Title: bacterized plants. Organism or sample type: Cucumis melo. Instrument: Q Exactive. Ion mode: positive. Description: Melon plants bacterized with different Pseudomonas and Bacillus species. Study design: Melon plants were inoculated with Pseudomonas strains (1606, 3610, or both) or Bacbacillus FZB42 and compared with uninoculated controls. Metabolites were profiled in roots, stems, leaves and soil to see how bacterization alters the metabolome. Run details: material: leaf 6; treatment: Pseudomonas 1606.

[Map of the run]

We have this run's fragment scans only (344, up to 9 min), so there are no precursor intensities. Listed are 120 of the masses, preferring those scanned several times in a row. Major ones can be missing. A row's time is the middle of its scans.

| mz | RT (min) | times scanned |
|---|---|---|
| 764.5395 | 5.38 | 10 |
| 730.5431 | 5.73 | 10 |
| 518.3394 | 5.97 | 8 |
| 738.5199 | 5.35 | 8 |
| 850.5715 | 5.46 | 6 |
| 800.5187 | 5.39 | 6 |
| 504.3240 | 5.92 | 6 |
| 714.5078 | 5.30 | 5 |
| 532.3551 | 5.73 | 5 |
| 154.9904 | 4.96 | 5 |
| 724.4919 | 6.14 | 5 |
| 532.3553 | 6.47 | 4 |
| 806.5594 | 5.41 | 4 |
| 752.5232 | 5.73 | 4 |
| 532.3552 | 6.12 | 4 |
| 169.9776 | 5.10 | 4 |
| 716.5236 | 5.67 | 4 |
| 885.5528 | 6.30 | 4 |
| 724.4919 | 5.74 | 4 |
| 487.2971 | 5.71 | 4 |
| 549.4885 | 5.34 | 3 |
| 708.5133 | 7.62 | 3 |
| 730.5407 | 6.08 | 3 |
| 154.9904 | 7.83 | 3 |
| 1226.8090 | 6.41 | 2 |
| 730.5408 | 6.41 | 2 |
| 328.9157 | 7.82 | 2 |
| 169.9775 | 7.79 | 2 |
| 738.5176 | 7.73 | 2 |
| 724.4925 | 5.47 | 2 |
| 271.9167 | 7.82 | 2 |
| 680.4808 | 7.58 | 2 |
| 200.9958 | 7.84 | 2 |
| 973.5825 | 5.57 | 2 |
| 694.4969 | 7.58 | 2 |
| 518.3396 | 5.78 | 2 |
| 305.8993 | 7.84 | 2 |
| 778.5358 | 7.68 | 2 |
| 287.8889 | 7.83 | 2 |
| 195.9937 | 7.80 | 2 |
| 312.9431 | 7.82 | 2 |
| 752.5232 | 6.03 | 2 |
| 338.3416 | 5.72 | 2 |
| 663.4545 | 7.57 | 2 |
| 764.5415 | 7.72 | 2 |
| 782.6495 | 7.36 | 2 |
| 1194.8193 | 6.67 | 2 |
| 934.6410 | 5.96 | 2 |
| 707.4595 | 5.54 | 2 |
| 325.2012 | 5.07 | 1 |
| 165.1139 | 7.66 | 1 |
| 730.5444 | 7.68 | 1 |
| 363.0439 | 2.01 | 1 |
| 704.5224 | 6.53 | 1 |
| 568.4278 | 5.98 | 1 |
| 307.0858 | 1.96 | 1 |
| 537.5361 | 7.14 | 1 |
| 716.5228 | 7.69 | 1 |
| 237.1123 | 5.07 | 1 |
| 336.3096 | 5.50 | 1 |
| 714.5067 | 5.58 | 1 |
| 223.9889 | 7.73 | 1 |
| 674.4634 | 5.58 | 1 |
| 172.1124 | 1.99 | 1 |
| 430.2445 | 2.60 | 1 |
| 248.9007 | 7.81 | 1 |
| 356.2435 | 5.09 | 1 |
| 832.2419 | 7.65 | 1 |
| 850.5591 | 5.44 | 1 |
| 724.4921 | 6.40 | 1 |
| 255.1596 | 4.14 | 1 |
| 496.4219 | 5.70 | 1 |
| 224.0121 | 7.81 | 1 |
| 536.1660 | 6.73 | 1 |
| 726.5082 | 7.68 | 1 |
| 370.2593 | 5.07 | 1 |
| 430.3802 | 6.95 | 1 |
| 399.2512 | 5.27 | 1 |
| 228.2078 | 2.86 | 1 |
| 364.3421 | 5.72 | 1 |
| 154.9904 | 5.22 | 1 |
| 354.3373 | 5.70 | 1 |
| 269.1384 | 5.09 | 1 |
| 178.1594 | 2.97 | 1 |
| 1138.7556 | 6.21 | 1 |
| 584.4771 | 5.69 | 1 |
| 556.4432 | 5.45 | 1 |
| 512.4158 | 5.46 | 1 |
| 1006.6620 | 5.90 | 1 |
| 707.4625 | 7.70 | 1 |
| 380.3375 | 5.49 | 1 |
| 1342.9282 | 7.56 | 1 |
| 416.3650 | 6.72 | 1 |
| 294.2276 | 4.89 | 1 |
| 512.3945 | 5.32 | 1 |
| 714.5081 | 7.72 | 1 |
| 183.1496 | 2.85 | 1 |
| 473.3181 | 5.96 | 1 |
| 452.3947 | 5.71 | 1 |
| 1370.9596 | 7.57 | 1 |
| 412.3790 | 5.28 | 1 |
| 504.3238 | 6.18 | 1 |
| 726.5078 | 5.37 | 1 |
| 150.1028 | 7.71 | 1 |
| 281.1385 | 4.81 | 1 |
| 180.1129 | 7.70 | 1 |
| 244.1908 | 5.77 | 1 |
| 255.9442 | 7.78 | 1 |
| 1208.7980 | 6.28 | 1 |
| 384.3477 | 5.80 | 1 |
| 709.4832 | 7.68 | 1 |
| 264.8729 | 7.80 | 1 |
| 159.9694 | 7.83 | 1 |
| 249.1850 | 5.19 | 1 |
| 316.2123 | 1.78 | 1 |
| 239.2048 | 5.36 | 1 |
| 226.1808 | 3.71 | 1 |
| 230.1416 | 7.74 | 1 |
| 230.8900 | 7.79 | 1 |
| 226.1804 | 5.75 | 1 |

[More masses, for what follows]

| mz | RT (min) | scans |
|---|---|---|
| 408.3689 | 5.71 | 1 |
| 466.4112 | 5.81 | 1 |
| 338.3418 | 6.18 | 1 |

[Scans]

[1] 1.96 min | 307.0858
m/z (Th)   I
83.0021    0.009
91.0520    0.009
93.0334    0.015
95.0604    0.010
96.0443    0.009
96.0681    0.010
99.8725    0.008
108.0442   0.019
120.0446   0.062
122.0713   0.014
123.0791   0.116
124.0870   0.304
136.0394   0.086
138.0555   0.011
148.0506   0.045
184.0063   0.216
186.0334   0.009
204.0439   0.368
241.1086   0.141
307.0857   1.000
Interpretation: [M+H]+ of C13H14N4O3S, probably Cc1cc(C)nc(NS(=O)(=O)c2ccc(NC=O)cc2)n1. Confidence 0.73.
Peak formulas, by exact mass:
- 108.0442 C6H6NO+
- 120.0446 C7H6NO+ (piece *c1ccc(NC=O)cc1)
- 123.0791 C6H9N3+•
- 124.0870 C6H10N3+ (piece *Nc1nc(C)cc(C)n1)
- 136.0394 C7H6NO2+
- 148.0506 C7H6N3O+
- 184.0063 C7H6NO3S+ (piece *S(=O)(=O)c1ccc(NC=O)cc1)
- 204.0439 C6H10N3O3S+
- 241.1086 C13H13N4O+
- 307.0857 C13H15N4O3S+ (precursor)
Candidates for C13H14N4O3S [M+H]+, with the chance of each:
- Cc1cc(C)nc(NS(=O)(=O)c2ccc(NC=O)cc2)n1: 0.73
- other: 0.27

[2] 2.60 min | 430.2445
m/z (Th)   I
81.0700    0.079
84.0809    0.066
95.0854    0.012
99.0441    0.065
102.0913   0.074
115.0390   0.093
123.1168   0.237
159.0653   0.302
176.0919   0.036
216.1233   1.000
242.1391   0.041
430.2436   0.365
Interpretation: [M+H]+ of C21H35NO8, probably COC(=O)CCC(=O)OCCN1C(C)(C)CC(OC(=O)CCC(=O)OC)CC1(C)C. Confidence 0.78.
Peak formulas, by exact mass:
- 81.0700 C6H9+
- 84.0809 C5H10N+ tetrahydropyridinium (piperidine type)
- 99.0441 C5H7O2+
- 102.0913 C5H12NO+
- 115.0390 C5H7O3+ (piece *C(=O)CCC(=O)OC)
- 123.1168 C9H15+
- 159.0653 C7H11O4+ (piece *CCOC(=O)CCC(=O)OC)
- 216.1233 C10H18NO4+
- 242.1391 C12H20NO4+
- 430.2436 C21H36NO8+ (precursor)
Candidates for C21H35NO8 [M+H]+, with the chance of each:
- COC(=O)CCC(=O)OCCN1C(C)(C)CC(OC(=O)CCC(=O)OC)CC1(C)C: 0.78
- other: 0.22

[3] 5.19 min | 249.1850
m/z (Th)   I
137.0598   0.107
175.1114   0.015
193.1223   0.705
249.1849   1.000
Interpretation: [M+H]+ of C16H24O2, probably 3',5'-Bis(tert-butyl)-4'-hydroxyacetophenone, CC(=O)c1cc(C(C)(C)C)c(O)c(C(C)(C)C)c1. Confidence 0.86.
Peak formulas, by exact mass:
- 137.0598 C8H9O2+
- 193.1223 C12H17O2+ (piece *c1cc(C(C)=O)cc(C(C)(C)C)c1O)
- 249.1849 C16H25O2+ (precursor)
Candidates for C16H24O2 [M+H]+, with the chance of each:
- 3',5'-Bis(tert-butyl)-4'-hydroxyacetophenone, CC(=O)c1cc(C(C)(C)C)c(O)c(C(C)(C)C)c1: 0.86
- 1-(3,5-dibutyl-4-hydroxyphenyl)ethanone, CCCCc1cc(C(C)=O)cc(CCCC)c1O: 0.04
- other: 0.10

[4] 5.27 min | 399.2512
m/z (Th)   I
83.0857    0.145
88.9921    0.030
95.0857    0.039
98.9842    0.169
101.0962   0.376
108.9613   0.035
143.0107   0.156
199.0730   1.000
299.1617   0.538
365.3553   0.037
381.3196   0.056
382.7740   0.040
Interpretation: C18H39O7P, seen as [M+H]+. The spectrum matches Tri(butoxyethyl)phosphate, CCCCOCCOP(=O)(OCCOCCCC)OCCOCCCC (MSI level 2).
Peak formulas, by exact mass:
- 83.0857 C6H11+
- 98.9842 H4O4P+
- 101.0962 C6H13O+ (piece *CCOCCCC)
- 143.0107 C2H8O5P+
- 199.0730 C6H16O5P+
- 299.1617 C12H28O6P+ (piece *OP(=O)(OCCOCCCC)OCCOCCCC)

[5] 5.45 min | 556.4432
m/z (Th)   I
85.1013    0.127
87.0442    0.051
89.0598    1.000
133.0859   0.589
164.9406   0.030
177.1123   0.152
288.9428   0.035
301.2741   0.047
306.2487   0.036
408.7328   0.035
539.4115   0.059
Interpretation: [M+NH4]+ of C28H58O9; a weak lead is Octaethylene glycol monododecyl ether, CCCCCCCCCCCCOCCOCCOCCOCCOCCOCCOCCOCCO or something close to it. Confidence 0.56. Likely class: Organooxygen compounds.
Peak formulas, by exact mass:
- 85.1013 C6H13+
- 87.0442 C4H7O2+
- 89.0598 C4H9O2+
- 133.0859 C6H13O3+
- 177.1123 C8H17O4+
- 301.2741 C18H37O3+

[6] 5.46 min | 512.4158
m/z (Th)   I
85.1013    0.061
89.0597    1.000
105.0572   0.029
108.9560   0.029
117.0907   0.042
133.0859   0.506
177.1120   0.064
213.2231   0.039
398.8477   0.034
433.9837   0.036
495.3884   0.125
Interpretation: [M+NH4]+ of C26H54O8; a weak lead is Dodecylheptaglycol, CCCCCCCCCCCCOCCOCCOCCOCCOCCOCCOCCO or something close to it. Confidence 0.69.
Peak formulas, by exact mass:
- 85.1013 C6H13+
- 89.0597 C4H9O2+
- 117.0907 C6H13O2+
- 133.0859 C6H13O3+
- 177.1120 C8H17O4+
- 495.3884 C26H55O8+

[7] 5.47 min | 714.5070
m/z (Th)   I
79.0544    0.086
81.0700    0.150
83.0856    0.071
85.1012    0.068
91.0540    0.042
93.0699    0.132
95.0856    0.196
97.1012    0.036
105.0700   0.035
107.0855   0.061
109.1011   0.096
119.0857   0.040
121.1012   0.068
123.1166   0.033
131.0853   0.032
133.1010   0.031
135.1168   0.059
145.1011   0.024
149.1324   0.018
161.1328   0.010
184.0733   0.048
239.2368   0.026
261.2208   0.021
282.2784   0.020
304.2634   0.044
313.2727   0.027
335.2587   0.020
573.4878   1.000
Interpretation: Fragments are those of a phosphatidylethanolamine. Mass fits PE 34:3, C39H72NO8P, as [M+H]+.
Peak formulas, by exact mass:
- 79.0544 C6H7+
- 81.0700 C6H9+
- 83.0856 C6H11+
- 85.1012 C6H13+
- 91.0540 C7H7+
- 93.0699 C7H9+
- 95.0856 C7H11+
- 107.0855 C8H11+
- 109.1011 C8H13+
- 119.0857 C9H11+
- 121.1012 C9H13+
- 135.1168 C10H15+
- 304.2634 C20H34NO+
- 573.4878 C37H65O4+

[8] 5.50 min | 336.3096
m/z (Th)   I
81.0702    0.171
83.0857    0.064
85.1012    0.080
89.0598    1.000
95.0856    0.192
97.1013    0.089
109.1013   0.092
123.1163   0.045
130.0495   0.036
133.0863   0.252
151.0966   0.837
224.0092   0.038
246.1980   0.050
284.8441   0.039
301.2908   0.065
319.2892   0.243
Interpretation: [M+NH4]+ of C18H38O4; a weak lead is Triethylene Glycol Monododecyl Ether, CCCCCCCCCCCCOCCOCCOCCO or something close to it. Confidence 0.70.
Peak formulas, by exact mass:
- 81.0702 C6H9+
- 83.0857 C6H11+
- 85.1012 C6H13+
- 95.0856 C7H11+
- 97.1013 C7H13+
- 109.1013 C8H13+
- 123.1163 C9H15+
- 151.0966 C6H15O4+

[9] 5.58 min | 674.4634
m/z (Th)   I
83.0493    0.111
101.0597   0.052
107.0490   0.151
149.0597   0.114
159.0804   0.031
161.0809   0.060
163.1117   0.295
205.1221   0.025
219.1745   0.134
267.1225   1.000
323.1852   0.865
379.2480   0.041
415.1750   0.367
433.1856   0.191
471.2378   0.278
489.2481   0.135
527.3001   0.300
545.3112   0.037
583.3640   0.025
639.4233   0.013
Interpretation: [M+NH4]+ of C39H60O8, probably CC(C)(C)c1cc(CCC(=O)OCC(CO)(CO)COC(=O)CCc2cc(C(C)(C)C)c(O)c(C(C)(C)C)c2)cc(C(C)(C)C)c1O. Confidence 0.77.
Peak formulas, by exact mass:
- 83.0493 C5H7O+
- 101.0597 C5H9O2+
- 107.0490 C7H7O+ hydroxybenzyl
- 149.0597 C9H9O2+
- 161.0809 C7H13O4+
- 163.1117 C11H15O+
- 219.1745 C15H23O+ (piece *Cc1cc(C(C)(C)C)c(O)c(C(C)(C)C)c1)
- 267.1225 C14H19O5+
- 323.1852 C18H27O5+
- 379.2480 C22H35O5+
- 433.1856 C23H29O8+
- 489.2481 C27H37O8+
Candidates for C39H60O8 [M+NH4]+, with the chance of each:
- CC(C)(C)c1cc(CCC(=O)OCC(CO)(CO)COC(=O)CCc2cc(C(C)(C)C)c(O)c(C(C)(C)C)c2)cc(C(C)(C)C)c1O: 0.77
- other: 0.23

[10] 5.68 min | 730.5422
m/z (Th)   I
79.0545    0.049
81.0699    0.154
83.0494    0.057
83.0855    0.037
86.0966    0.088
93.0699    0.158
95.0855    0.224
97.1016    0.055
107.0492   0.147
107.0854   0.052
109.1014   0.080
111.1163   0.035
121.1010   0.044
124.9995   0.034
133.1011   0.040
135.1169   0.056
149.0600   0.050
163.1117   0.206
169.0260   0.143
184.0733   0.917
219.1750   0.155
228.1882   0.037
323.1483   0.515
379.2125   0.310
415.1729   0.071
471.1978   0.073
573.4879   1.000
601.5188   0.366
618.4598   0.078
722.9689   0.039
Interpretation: [M+H]+ of PC 32:2, C40H76NO8P (rule-based lipid annotation). Sum composition; the individual chains are not resolved.
Peak formulas, by exact mass:
- 79.0545 C6H7+
- 81.0699 C6H9+
- 83.0494 C5H7O+
- 86.0966 C5H12N+
- 93.0699 C7H9+
- 95.0855 C7H11+
- 97.1016 C7H13+
- 107.0492 C7H7O+
- 107.0854 C8H11+
- 109.1014 C8H13+
- 121.1010 C9H13+
- 133.1011 C10H13+
- 135.1169 C10H15+
- 149.0600 C9H9O2+
- 163.1117 C11H15O+
- 169.0260 C4H10O5P+
- 184.0733 C5H15NO4P+
- 219.1750 C15H23O+
- 573.4879 C37H65O4+
- 601.5188 C39H69O4+

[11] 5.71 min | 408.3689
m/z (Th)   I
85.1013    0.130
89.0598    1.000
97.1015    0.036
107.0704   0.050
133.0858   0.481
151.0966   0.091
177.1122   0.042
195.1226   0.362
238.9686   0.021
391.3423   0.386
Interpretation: [M+NH4]+ of C22H46O5; a weak lead is 2-[2-[2-(2-tetradecoxyethoxy)ethoxy]ethoxy]ethanol, CCCCCCCCCCCCCCOCCOCCOCCOCCO or something close to it. Confidence 0.68. Likely class: Organooxygen compounds.
Peak formulas, by exact mass:
- 85.1013 C6H13+
- 107.0704 C4H11O3+
- 151.0966 C6H15O4+
- 195.1226 C8H19O5+
- 391.3423 C22H47O5+

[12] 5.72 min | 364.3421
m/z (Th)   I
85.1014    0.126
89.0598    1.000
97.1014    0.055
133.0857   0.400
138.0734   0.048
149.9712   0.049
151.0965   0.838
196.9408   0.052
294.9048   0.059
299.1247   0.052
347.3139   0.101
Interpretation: [M+NH4]+ of C20H42O4; a weak lead is 2-[2-(2-tetradecoxyethoxy)ethoxy]ethanol, CCCCCCCCCCCCCCOCCOCCOCCO or something close to it. Confidence 0.61. Likely class: Organooxygen compounds.
Peak formulas, by exact mass:
- 85.1014 C6H13+
- 97.1014 C7H13+
- 151.0965 C6H15O4+

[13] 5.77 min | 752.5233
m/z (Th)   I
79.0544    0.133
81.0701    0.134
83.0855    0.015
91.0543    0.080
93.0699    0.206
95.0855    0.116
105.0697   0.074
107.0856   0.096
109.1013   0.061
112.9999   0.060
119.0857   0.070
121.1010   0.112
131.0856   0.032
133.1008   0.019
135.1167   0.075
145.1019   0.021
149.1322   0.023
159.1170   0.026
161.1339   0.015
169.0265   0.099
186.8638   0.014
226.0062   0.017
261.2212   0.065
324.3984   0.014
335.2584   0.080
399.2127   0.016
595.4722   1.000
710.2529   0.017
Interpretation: Comes out with scan 10, and the two masses fit one molecule, C40H76NO8P, as [M+H]+ there and [M+Na]+ here. Going by this scan only: [M+NH4]+ of C42H71O8P; a weak lead is CCC=CCC=CCC=CCC=CCCCCC(=O)OC(COC(=O)CCCCCCCC=CCC=CCCCCCC)COP(=O)(O)OCC or something close to it. Confidence 0.52.
Peak formulas, by exact mass:
- 79.0544 C6H7+
- 81.0701 C6H9+
- 91.0543 C7H7+
- 93.0699 C7H9+
- 95.0855 C7H11+
- 105.0697 C8H9+
- 107.0856 C8H11+
- 109.1013 C8H13+
- 112.9999 CH6O4P+
- 119.0857 C9H11+
- 121.1010 C9H13+
- 135.1167 C10H15+
- 169.0265 C4H10O5P+
- 261.2212 C18H29O+
- 335.2584 C21H35O3+

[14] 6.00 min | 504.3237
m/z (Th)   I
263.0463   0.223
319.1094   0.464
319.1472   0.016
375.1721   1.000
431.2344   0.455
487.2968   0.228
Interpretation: [M+NH4]+ of C29H43O4P; best candidate, uncertain: CC(C)(C)c1cc2c(c(C(C)(C)C)c1)OP(=O)(O)Oc1c(cc(C(C)(C)C)cc1C(C)(C)C)C2. Confidence 0.63.
Peak formulas, by exact mass:
- 263.0463 C13H12O4P+
- 319.1094 C17H20O4P+
- 375.1721 C21H28O4P+
- 431.2344 C25H36O4P+
- 487.2968 C29H44O4P+
Candidates for C29H43O4P [M+NH4]+, with the chance of each:
- CC(C)(C)c1cc2c(c(C(C)(C)C)c1)OP(=O)(O)Oc1c(cc(C(C)(C)C)cc1C(C)(C)C)C2: 0.63
- other: 0.37

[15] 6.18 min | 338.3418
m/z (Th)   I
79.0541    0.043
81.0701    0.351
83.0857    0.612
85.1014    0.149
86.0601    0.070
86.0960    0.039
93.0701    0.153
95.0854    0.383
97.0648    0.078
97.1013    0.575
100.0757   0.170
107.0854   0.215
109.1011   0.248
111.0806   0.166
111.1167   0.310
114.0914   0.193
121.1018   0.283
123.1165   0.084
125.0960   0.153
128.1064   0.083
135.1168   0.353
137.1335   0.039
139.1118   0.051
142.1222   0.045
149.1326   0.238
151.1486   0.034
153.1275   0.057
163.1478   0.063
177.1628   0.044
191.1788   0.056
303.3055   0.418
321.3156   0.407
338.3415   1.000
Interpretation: A weak lead: FA 22:1 amide, C22H43NO, [M+H]+. Confidence 0.54.
Peak formulas, by exact mass:
- 79.0541 C6H7+
- 81.0701 C6H9+
- 83.0857 C6H11+
- 85.1014 C6H13+
- 86.0601 C4H8NO+
- 86.0960 C5H12N+
- 93.0701 C7H9+
- 95.0854 C7H11+
- 97.0648 C6H9O+
- 97.1013 C7H13+
- 100.0757 C5H10NO+
- 107.0854 C8H11+
- 109.1011 C8H13+
- 111.0806 C7H11O+
- 111.1167 C8H15+
- 114.0914 C6H12NO+
- 121.1018 C9H13+
- 123.1165 C9H15+
- 125.0960 C8H13O+
- 128.1064 C7H14NO+
- 135.1168 C10H15+
- 137.1335 C10H17+
- 139.1118 C9H15O+
- 142.1222 C8H16NO+
- 149.1326 C11H17+
- 151.1486 C11H19+
- 153.1275 C10H17O+
- 163.1478 C12H19+
- 303.3055 C22H39+
- 321.3156 C22H41O+
- 338.3415 C22H44NO+ (precursor)

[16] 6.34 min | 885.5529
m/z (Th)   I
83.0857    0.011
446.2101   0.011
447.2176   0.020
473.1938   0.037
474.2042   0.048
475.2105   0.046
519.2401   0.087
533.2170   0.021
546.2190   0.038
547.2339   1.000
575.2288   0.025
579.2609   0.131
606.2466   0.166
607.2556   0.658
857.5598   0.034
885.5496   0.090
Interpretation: [M+H]+ of C55H72N4O6; a weak lead is Pheophytin-b, C=Cc1c(C)c2cc3nc(c4c5[nH]c(cc6nc(cc1[nH]2)C(C=O)=C6CC)c(C)c5C(=O)C4C(=O)OC)C(CCC(=O)OCC=C(C)CCCC(C)CCCC(C)CCCC(C)C)C3C or something close to it. Confidence 0.67.
Peak formulas, by exact mass:
- 519.2401 C32H31N4O3+
- 547.2339 C33H31N4O4+
- 579.2609 C34H35N4O5+
- 606.2466 C35H34N4O6+•
- 607.2556 C35H35N4O6+
- 885.5496 C55H73N4O6+ (precursor)

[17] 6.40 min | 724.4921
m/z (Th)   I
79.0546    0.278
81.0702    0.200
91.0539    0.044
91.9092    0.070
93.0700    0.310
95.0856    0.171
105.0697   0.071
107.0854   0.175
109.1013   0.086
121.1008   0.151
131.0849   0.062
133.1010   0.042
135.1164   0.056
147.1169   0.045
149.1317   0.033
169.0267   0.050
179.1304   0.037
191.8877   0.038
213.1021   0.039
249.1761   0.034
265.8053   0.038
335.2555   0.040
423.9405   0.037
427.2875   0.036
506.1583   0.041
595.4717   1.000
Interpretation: [M+NH4]+ of C40H67O8P; probably CCC=CCC=CCC=CCCCCCCCC(=O)OCC(COP(=O)(O)OC)OC(=O)CCCCCCCC=CCC=CCC=CCC or a near isomer. Confidence 0.78.
Peak formulas, by exact mass:
- 79.0546 C6H7+
- 81.0702 C6H9+
- 91.0539 C7H7+
- 93.0700 C7H9+
- 95.0856 C7H11+
- 105.0697 C8H9+
- 107.0854 C8H11+
- 109.1013 C8H13+
- 121.1008 C9H13+
- 131.0849 C10H11+
- 133.1010 C10H13+
- 135.1164 C10H15+
- 147.1169 C11H15+
- 169.0267 C4H10O5P+

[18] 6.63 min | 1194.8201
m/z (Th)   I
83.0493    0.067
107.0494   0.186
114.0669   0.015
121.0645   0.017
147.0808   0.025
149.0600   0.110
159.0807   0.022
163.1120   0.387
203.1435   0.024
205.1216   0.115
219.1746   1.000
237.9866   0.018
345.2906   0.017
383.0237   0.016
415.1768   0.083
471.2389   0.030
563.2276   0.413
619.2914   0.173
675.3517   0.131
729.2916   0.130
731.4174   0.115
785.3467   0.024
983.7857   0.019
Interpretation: [M+NH4]+ of C73H108O12, probably Antioxidant 1010, CC(C)(C)c1cc(CCC(=O)OCC(COC(=O)CCc2cc(C(C)(C)C)c(O)c(C(C)(C)C)c2)(COC(=O)CCc2cc(C(C)(C)C)c(O)c(C(C)(C)C)c2)COC(=O)CCc2cc(C(C)(C)C)c(O)c(C(C)(C)C)c2)cc(C(C)(C)C)c1O. Confidence 0.85.
Peak formulas, by exact mass:
- 83.0493 C5H7O+
- 107.0494 C7H7O+ hydroxybenzyl
- 149.0600 C9H9O2+
- 163.1120 C11H15O+
- 205.1216 C13H17O2+
- 219.1746 C15H23O+ (piece *Cc1cc(C(C)(C)C)c(O)c(C(C)(C)C)c1)
- 415.1768 C23H27O7+
- 675.3517 C40H51O9+
- 729.2916 C41H45O12+
- 731.4174 C44H59O9+
Candidates for C73H108O12 [M+NH4]+, with the chance of each:
- Antioxidant 1010, CC(C)(C)c1cc(CCC(=O)OCC(COC(=O)CCc2cc(C(C)(C)C)c(O)c(C(C)(C)C)c2)(COC(=O)CCc2cc(C(C)(C)C)c(O)c(C(C)(C)C)c2)COC(=O)CCc2cc(C(C)(C)C)c(O)c(C(C)(C)C)c2)cc(C(C)(C)C)c1O: 0.85
- other: 0.15

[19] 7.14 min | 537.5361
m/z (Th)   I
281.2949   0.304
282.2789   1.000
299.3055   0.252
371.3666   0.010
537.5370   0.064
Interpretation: [M+H]+ of C34H68N2O2; probably N-[2-(hexadecanoylamino)ethyl]hexadecanamide, CCCCCCCCCCCCCCCC(=O)NCCNC(=O)CCCCCCCCCCCCCCC or a near isomer. Confidence 0.73. Likely class: Fatty Acyls.
Peak formulas, by exact mass:
- 281.2949 C18H37N2+
- 282.2789 C18H36NO+
- 299.3055 C18H39N2O+
- 537.5370 C34H69N2O2+ (precursor)

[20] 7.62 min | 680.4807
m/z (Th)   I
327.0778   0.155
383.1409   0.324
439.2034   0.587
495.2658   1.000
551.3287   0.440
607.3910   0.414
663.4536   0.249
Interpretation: [M+NH4]+ of C42H63O4P, probably Tris(2,4-di-tert-butylphenyl)phosphate, CC(C)(C)c1ccc(OP(=O)(Oc2ccc(C(C)(C)C)cc2C(C)(C)C)Oc2ccc(C(C)(C)C)cc2C(C)(C)C)c(C(C)(C)C)c1. Confidence 0.84. Likely class: Organic phosphoric acids and derivatives.
Peak formulas, by exact mass:
- 327.0778 C18H16O4P+
- 383.1409 C22H24O4P+
- 439.2034 C26H32O4P+
- 495.2658 C30H40O4P+
- 551.3287 C34H48O4P+
- 607.3910 C38H56O4P+
- 663.4536 C42H64O4P+
Candidates for C42H63O4P [M+NH4]+, with the chance of each:
- Tris(2,4-di-tert-butylphenyl)phosphate, CC(C)(C)c1ccc(OP(=O)(Oc2ccc(C(C)(C)C)cc2C(C)(C)C)Oc2ccc(C(C)(C)C)cc2C(C)(C)C)c(C(C)(C)C)c1: 0.84
- other: 0.16

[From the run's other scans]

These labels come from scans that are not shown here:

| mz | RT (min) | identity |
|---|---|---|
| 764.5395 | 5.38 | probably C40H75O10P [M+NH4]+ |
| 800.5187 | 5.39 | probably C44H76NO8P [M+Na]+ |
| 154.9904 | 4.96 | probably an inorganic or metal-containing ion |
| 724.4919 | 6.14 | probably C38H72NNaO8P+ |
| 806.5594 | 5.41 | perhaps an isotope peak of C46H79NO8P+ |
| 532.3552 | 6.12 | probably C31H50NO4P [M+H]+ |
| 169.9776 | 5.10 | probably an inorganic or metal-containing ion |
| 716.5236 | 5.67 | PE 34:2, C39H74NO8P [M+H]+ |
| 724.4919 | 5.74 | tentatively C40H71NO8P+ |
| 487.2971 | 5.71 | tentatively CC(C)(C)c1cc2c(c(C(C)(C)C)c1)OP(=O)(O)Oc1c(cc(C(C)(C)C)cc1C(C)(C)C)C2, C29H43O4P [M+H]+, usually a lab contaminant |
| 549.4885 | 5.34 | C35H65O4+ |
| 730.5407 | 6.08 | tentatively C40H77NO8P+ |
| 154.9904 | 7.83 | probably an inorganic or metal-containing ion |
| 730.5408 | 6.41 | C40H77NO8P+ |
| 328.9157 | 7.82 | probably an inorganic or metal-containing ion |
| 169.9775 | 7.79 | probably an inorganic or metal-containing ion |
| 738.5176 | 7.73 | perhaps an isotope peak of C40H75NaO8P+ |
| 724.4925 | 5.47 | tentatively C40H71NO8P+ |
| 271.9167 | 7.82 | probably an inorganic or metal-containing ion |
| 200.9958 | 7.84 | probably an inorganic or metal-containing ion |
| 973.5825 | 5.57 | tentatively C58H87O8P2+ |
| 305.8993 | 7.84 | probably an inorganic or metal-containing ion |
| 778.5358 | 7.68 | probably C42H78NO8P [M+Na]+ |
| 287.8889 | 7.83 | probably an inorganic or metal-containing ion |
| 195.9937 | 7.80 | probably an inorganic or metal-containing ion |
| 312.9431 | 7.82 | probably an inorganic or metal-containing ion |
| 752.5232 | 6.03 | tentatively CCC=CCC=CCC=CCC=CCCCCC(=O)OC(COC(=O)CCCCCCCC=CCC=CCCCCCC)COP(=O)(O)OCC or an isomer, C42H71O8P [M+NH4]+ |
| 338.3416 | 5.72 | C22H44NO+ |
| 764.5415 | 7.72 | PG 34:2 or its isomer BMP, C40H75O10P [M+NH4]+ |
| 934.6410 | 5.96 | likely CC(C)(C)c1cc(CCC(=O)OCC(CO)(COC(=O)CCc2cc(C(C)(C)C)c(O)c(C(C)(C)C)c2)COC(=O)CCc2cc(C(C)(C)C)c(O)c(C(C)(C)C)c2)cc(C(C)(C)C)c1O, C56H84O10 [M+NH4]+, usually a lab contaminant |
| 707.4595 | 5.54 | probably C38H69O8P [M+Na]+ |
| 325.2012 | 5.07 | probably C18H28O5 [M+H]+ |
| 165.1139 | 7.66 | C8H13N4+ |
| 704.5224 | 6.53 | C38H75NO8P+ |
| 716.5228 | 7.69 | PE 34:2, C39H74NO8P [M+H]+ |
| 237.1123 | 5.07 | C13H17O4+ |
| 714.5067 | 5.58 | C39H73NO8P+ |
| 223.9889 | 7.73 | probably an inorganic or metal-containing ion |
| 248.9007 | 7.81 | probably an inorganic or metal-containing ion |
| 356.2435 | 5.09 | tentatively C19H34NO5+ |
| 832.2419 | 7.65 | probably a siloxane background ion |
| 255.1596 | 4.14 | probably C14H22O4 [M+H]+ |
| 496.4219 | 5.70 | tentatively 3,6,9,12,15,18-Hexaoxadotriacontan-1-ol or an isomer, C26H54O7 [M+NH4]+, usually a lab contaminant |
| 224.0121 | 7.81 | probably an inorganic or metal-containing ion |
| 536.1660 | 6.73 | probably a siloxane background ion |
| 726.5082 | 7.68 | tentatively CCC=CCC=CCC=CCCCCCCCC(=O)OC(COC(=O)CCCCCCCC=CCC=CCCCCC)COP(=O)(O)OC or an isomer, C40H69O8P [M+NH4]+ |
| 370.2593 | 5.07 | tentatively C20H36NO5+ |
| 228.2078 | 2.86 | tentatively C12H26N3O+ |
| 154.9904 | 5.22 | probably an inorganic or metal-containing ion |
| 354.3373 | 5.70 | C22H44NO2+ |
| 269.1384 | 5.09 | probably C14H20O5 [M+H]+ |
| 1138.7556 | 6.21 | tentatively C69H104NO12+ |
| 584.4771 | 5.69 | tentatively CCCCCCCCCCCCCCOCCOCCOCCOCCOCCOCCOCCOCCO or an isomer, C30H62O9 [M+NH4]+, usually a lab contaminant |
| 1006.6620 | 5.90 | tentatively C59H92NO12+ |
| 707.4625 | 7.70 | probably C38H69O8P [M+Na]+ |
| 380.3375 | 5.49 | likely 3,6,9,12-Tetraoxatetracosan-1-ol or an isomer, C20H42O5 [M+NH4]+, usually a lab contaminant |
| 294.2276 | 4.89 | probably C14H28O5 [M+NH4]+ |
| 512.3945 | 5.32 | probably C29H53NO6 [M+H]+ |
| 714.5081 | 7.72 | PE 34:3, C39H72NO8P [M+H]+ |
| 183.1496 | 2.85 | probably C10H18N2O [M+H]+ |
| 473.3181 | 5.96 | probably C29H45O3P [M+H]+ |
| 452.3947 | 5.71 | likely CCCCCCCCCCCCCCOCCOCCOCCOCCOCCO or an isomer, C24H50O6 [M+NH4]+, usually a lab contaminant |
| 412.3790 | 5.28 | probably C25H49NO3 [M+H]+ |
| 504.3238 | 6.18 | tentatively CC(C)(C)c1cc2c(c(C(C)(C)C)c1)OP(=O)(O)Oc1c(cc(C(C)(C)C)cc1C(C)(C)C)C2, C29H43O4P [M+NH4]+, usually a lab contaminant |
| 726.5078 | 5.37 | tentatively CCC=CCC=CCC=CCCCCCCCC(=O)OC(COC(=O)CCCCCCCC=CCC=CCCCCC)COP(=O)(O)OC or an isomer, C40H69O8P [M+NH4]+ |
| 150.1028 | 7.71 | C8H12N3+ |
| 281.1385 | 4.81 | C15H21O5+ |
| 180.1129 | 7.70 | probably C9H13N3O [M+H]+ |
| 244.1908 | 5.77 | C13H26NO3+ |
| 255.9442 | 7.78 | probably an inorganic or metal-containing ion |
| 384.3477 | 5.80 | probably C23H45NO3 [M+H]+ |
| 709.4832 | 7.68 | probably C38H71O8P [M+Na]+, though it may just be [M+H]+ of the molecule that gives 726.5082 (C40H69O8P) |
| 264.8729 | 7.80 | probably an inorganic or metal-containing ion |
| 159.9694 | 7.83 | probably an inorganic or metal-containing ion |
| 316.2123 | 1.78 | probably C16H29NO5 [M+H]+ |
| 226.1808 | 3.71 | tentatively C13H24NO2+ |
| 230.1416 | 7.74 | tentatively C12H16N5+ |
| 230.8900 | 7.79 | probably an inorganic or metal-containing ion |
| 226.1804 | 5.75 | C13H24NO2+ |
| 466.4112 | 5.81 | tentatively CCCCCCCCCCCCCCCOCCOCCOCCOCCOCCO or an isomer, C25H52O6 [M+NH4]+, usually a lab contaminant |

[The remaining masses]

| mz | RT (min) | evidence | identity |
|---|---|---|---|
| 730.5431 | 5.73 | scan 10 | PC 32:2, C40H76NO8P [M+H]+ |
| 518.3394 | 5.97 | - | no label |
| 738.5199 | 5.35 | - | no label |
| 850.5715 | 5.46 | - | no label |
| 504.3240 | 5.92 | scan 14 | tentatively CC(C)(C)c1cc2c(c(C(C)(C)C)c1)OP(=O)(O)Oc1c(cc(C(C)(C)C)cc1C(C)(C)C)C2, C29H43O4P [M+NH4]+, usually a lab contaminant |
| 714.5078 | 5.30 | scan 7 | PE 34:3, C39H72NO8P [M+H]+ |
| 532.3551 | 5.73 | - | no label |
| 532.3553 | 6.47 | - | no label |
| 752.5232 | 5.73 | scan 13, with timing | tentatively CCC=CCC=CCC=CCC=CCCCCC(=O)OC(COC(=O)CCCCCCCC=CCC=CCCCCCC)COP(=O)(O)OCC or an isomer, C42H71O8P [M+NH4]+, though it may just be [M+Na]+ of the molecule that gives 730.5431 (PC 32:2) |
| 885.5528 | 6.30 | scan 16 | tentatively Pheophytin-b or an isomer, C55H72N4O6 [M+H]+ |
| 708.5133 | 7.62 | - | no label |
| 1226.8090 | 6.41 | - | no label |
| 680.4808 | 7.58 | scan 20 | likely Tris(2,4-di-tert-butylphenyl)phosphate, C42H63O4P [M+NH4]+, usually a lab contaminant |
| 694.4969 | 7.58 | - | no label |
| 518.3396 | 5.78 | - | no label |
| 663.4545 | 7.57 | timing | probably [M+H]+ of the molecule that gives 680.4808 (likely Tris(2,4-di-tert-butylphenyl)phosphate), usually a lab contaminant |
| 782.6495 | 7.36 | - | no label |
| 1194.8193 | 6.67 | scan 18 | likely Antioxidant 1010, C73H108O12 [M+NH4]+, usually a lab contaminant |
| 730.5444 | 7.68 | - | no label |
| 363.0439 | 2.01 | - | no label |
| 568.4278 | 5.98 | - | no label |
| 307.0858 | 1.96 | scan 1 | likely Cc1cc(C)nc(NS(=O)(=O)c2ccc(NC=O)cc2)n1, C13H14N4O3S [M+H]+ |
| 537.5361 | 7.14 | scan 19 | likely N-[2-(hexadecanoylamino)ethyl]hexadecanamide or an isomer, C34H68N2O2 [M+H]+, usually a lab contaminant |
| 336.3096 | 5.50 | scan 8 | tentatively Triethylene Glycol Monododecyl Ether or an isomer, C18H38O4 [M+NH4]+, usually a lab contaminant |
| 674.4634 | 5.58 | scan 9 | likely CC(C)(C)c1cc(CCC(=O)OCC(CO)(CO)COC(=O)CCc2cc(C(C)(C)C)c(O)c(C(C)(C)C)c2)cc(C(C)(C)C)c1O, C39H60O8 [M+NH4]+, usually a lab contaminant |
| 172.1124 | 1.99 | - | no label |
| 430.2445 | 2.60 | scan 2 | likely COC(=O)CCC(=O)OCCN1C(C)(C)CC(OC(=O)CCC(=O)OC)CC1(C)C, C21H35NO8 [M+H]+, usually a lab contaminant |
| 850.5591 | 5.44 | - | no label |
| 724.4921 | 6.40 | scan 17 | likely CCC=CCC=CCC=CCCCCCCCC(=O)OCC(COP(=O)(O)OC)OC(=O)CCCCCCCC=CCC=CCC=CCC or an isomer, C40H67O8P [M+NH4]+ |
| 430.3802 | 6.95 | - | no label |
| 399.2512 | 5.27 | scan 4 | putatively Tri(butoxyethyl)phosphate, C18H39O7P [M+H]+, usually a lab contaminant |
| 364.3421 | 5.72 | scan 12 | tentatively 2-[2-(2-tetradecoxyethoxy)ethoxy]ethanol or an isomer, C20H42O4 [M+NH4]+, usually a lab contaminant |
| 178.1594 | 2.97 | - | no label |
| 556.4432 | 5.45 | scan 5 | tentatively Octaethylene glycol monododecyl ether or an isomer, C28H58O9 [M+NH4]+, usually a lab contaminant |
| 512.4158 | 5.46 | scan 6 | tentatively Dodecylheptaglycol or an isomer, C26H54O8 [M+NH4]+, usually a lab contaminant |
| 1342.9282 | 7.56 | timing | probably [2M+NH4]+ of the molecule that gives 680.4808 (likely Tris(2,4-di-tert-butylphenyl)phosphate), usually a lab contaminant |
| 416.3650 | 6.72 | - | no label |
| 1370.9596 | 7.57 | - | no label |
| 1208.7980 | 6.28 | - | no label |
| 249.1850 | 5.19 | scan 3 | likely 3',5'-Bis(tert-butyl)-4'-hydroxyacetophenone, C16H24O2 [M+H]+, usually a lab contaminant |
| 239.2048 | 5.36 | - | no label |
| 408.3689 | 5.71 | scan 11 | tentatively 2-[2-[2-(2-tetradecoxyethoxy)ethoxy]ethoxy]ethanol or an isomer, C22H46O5 [M+NH4]+, usually a lab contaminant |
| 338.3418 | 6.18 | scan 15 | tentatively FA 22:1 amide, C22H43NO [M+H]+, usually a lab contaminant |

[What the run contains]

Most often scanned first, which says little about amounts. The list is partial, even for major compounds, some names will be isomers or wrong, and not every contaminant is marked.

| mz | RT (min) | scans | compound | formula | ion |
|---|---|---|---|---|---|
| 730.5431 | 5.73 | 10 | PC 32:2 | C40H76NO8P | [M+H]+ |
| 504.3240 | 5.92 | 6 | tentatively CC(C)(C)c1cc2c(c(C(C)(C)C)c1)OP(=O)(O)Oc1c(cc(C(C)(C)C)cc1C(C)(C)C)C2, usually a lab contaminant | C29H43O4P | [M+NH4]+ |
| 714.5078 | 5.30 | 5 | PE 34:3 | C39H72NO8P | [M+H]+ |
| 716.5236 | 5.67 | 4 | PE 34:2 | C39H74NO8P | [M+H]+ |
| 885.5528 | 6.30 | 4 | tentatively Pheophytin-b or an isomer | C55H72N4O6 | [M+H]+ |
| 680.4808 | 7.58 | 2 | likely Tris(2,4-di-tert-butylphenyl)phosphate, usually a lab contaminant | C42H63O4P | [M+NH4]+ |
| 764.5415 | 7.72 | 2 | PG 34:2 or its isomer BMP | C40H75O10P | [M+NH4]+ |
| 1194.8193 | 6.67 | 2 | likely Antioxidant 1010, usually a lab contaminant | C73H108O12 | [M+NH4]+ |
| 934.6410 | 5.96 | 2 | likely CC(C)(C)c1cc(CCC(=O)OCC(CO)(COC(=O)CCc2cc(C(C)(C)C)c(O)c(C(C)(C)C)c2)COC(=O)CCc2cc(C(C)(C)C)c(O)c(C(C)(C)C)c2)cc(C(C)(C)C)c1O, usually a lab contaminant | C56H84O10 | [M+NH4]+ |
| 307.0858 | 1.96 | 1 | likely Cc1cc(C)nc(NS(=O)(=O)c2ccc(NC=O)cc2)n1 | C13H14N4O3S | [M+H]+ |
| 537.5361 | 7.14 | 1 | likely N-[2-(hexadecanoylamino)ethyl]hexadecanamide or an isomer, usually a lab contaminant | C34H68N2O2 | [M+H]+ |
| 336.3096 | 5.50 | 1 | tentatively Triethylene Glycol Monododecyl Ether or an isomer, usually a lab contaminant | C18H38O4 | [M+NH4]+ |
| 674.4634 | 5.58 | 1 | likely CC(C)(C)c1cc(CCC(=O)OCC(CO)(CO)COC(=O)CCc2cc(C(C)(C)C)c(O)c(C(C)(C)C)c2)cc(C(C)(C)C)c1O, usually a lab contaminant | C39H60O8 | [M+NH4]+ |
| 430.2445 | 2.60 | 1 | likely COC(=O)CCC(=O)OCCN1C(C)(C)CC(OC(=O)CCC(=O)OC)CC1(C)C, usually a lab contaminant | C21H35NO8 | [M+H]+ |
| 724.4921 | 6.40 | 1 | likely CCC=CCC=CCC=CCCCCCCCC(=O)OCC(COP(=O)(O)OC)OC(=O)CCCCCCCC=CCC=CCC=CCC or an isomer | C40H67O8P | [M+NH4]+ |
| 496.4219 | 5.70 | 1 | tentatively 3,6,9,12,15,18-Hexaoxadotriacontan-1-ol or an isomer, usually a lab contaminant | C26H54O7 | [M+NH4]+ |
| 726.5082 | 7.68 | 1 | tentatively CCC=CCC=CCC=CCCCCCCCC(=O)OC(COC(=O)CCCCCCCC=CCC=CCCCCC)COP(=O)(O)OC or an isomer | C40H69O8P | [M+NH4]+ |
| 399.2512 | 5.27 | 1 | putatively Tri(butoxyethyl)phosphate, usually a lab contaminant | C18H39O7P | [M+H]+ |
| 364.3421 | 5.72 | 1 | tentatively 2-[2-(2-tetradecoxyethoxy)ethoxy]ethanol or an isomer, usually a lab contaminant | C20H42O4 | [M+NH4]+ |
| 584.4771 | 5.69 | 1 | tentatively CCCCCCCCCCCCCCOCCOCCOCCOCCOCCOCCOCCOCCO or an isomer, usually a lab contaminant | C30H62O9 | [M+NH4]+ |
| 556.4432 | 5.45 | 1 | tentatively Octaethylene glycol monododecyl ether or an isomer, usually a lab contaminant | C28H58O9 | [M+NH4]+ |
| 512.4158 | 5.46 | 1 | tentatively Dodecylheptaglycol or an isomer, usually a lab contaminant | C26H54O8 | [M+NH4]+ |
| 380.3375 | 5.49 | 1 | likely 3,6,9,12-Tetraoxatetracosan-1-ol or an isomer, usually a lab contaminant | C20H42O5 | [M+NH4]+ |
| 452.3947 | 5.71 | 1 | likely CCCCCCCCCCCCCCOCCOCCOCCOCCOCCO or an isomer, usually a lab contaminant | C24H50O6 | [M+NH4]+ |
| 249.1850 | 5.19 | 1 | likely 3',5'-Bis(tert-butyl)-4'-hydroxyacetophenone, usually a lab contaminant | C16H24O2 | [M+H]+ |
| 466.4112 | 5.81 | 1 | tentatively CCCCCCCCCCCCCCCOCCOCCOCCOCCOCCO or an isomer, usually a lab contaminant | C25H52O6 | [M+NH4]+ |
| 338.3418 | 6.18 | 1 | tentatively FA 22:1 amide, usually a lab contaminant | C22H43NO | [M+H]+ |
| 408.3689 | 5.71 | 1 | tentatively 2-[2-[2-(2-tetradecoxyethoxy)ethoxy]ethoxy]ethanol or an isomer, usually a lab contaminant | C22H46O5 | [M+NH4]+ |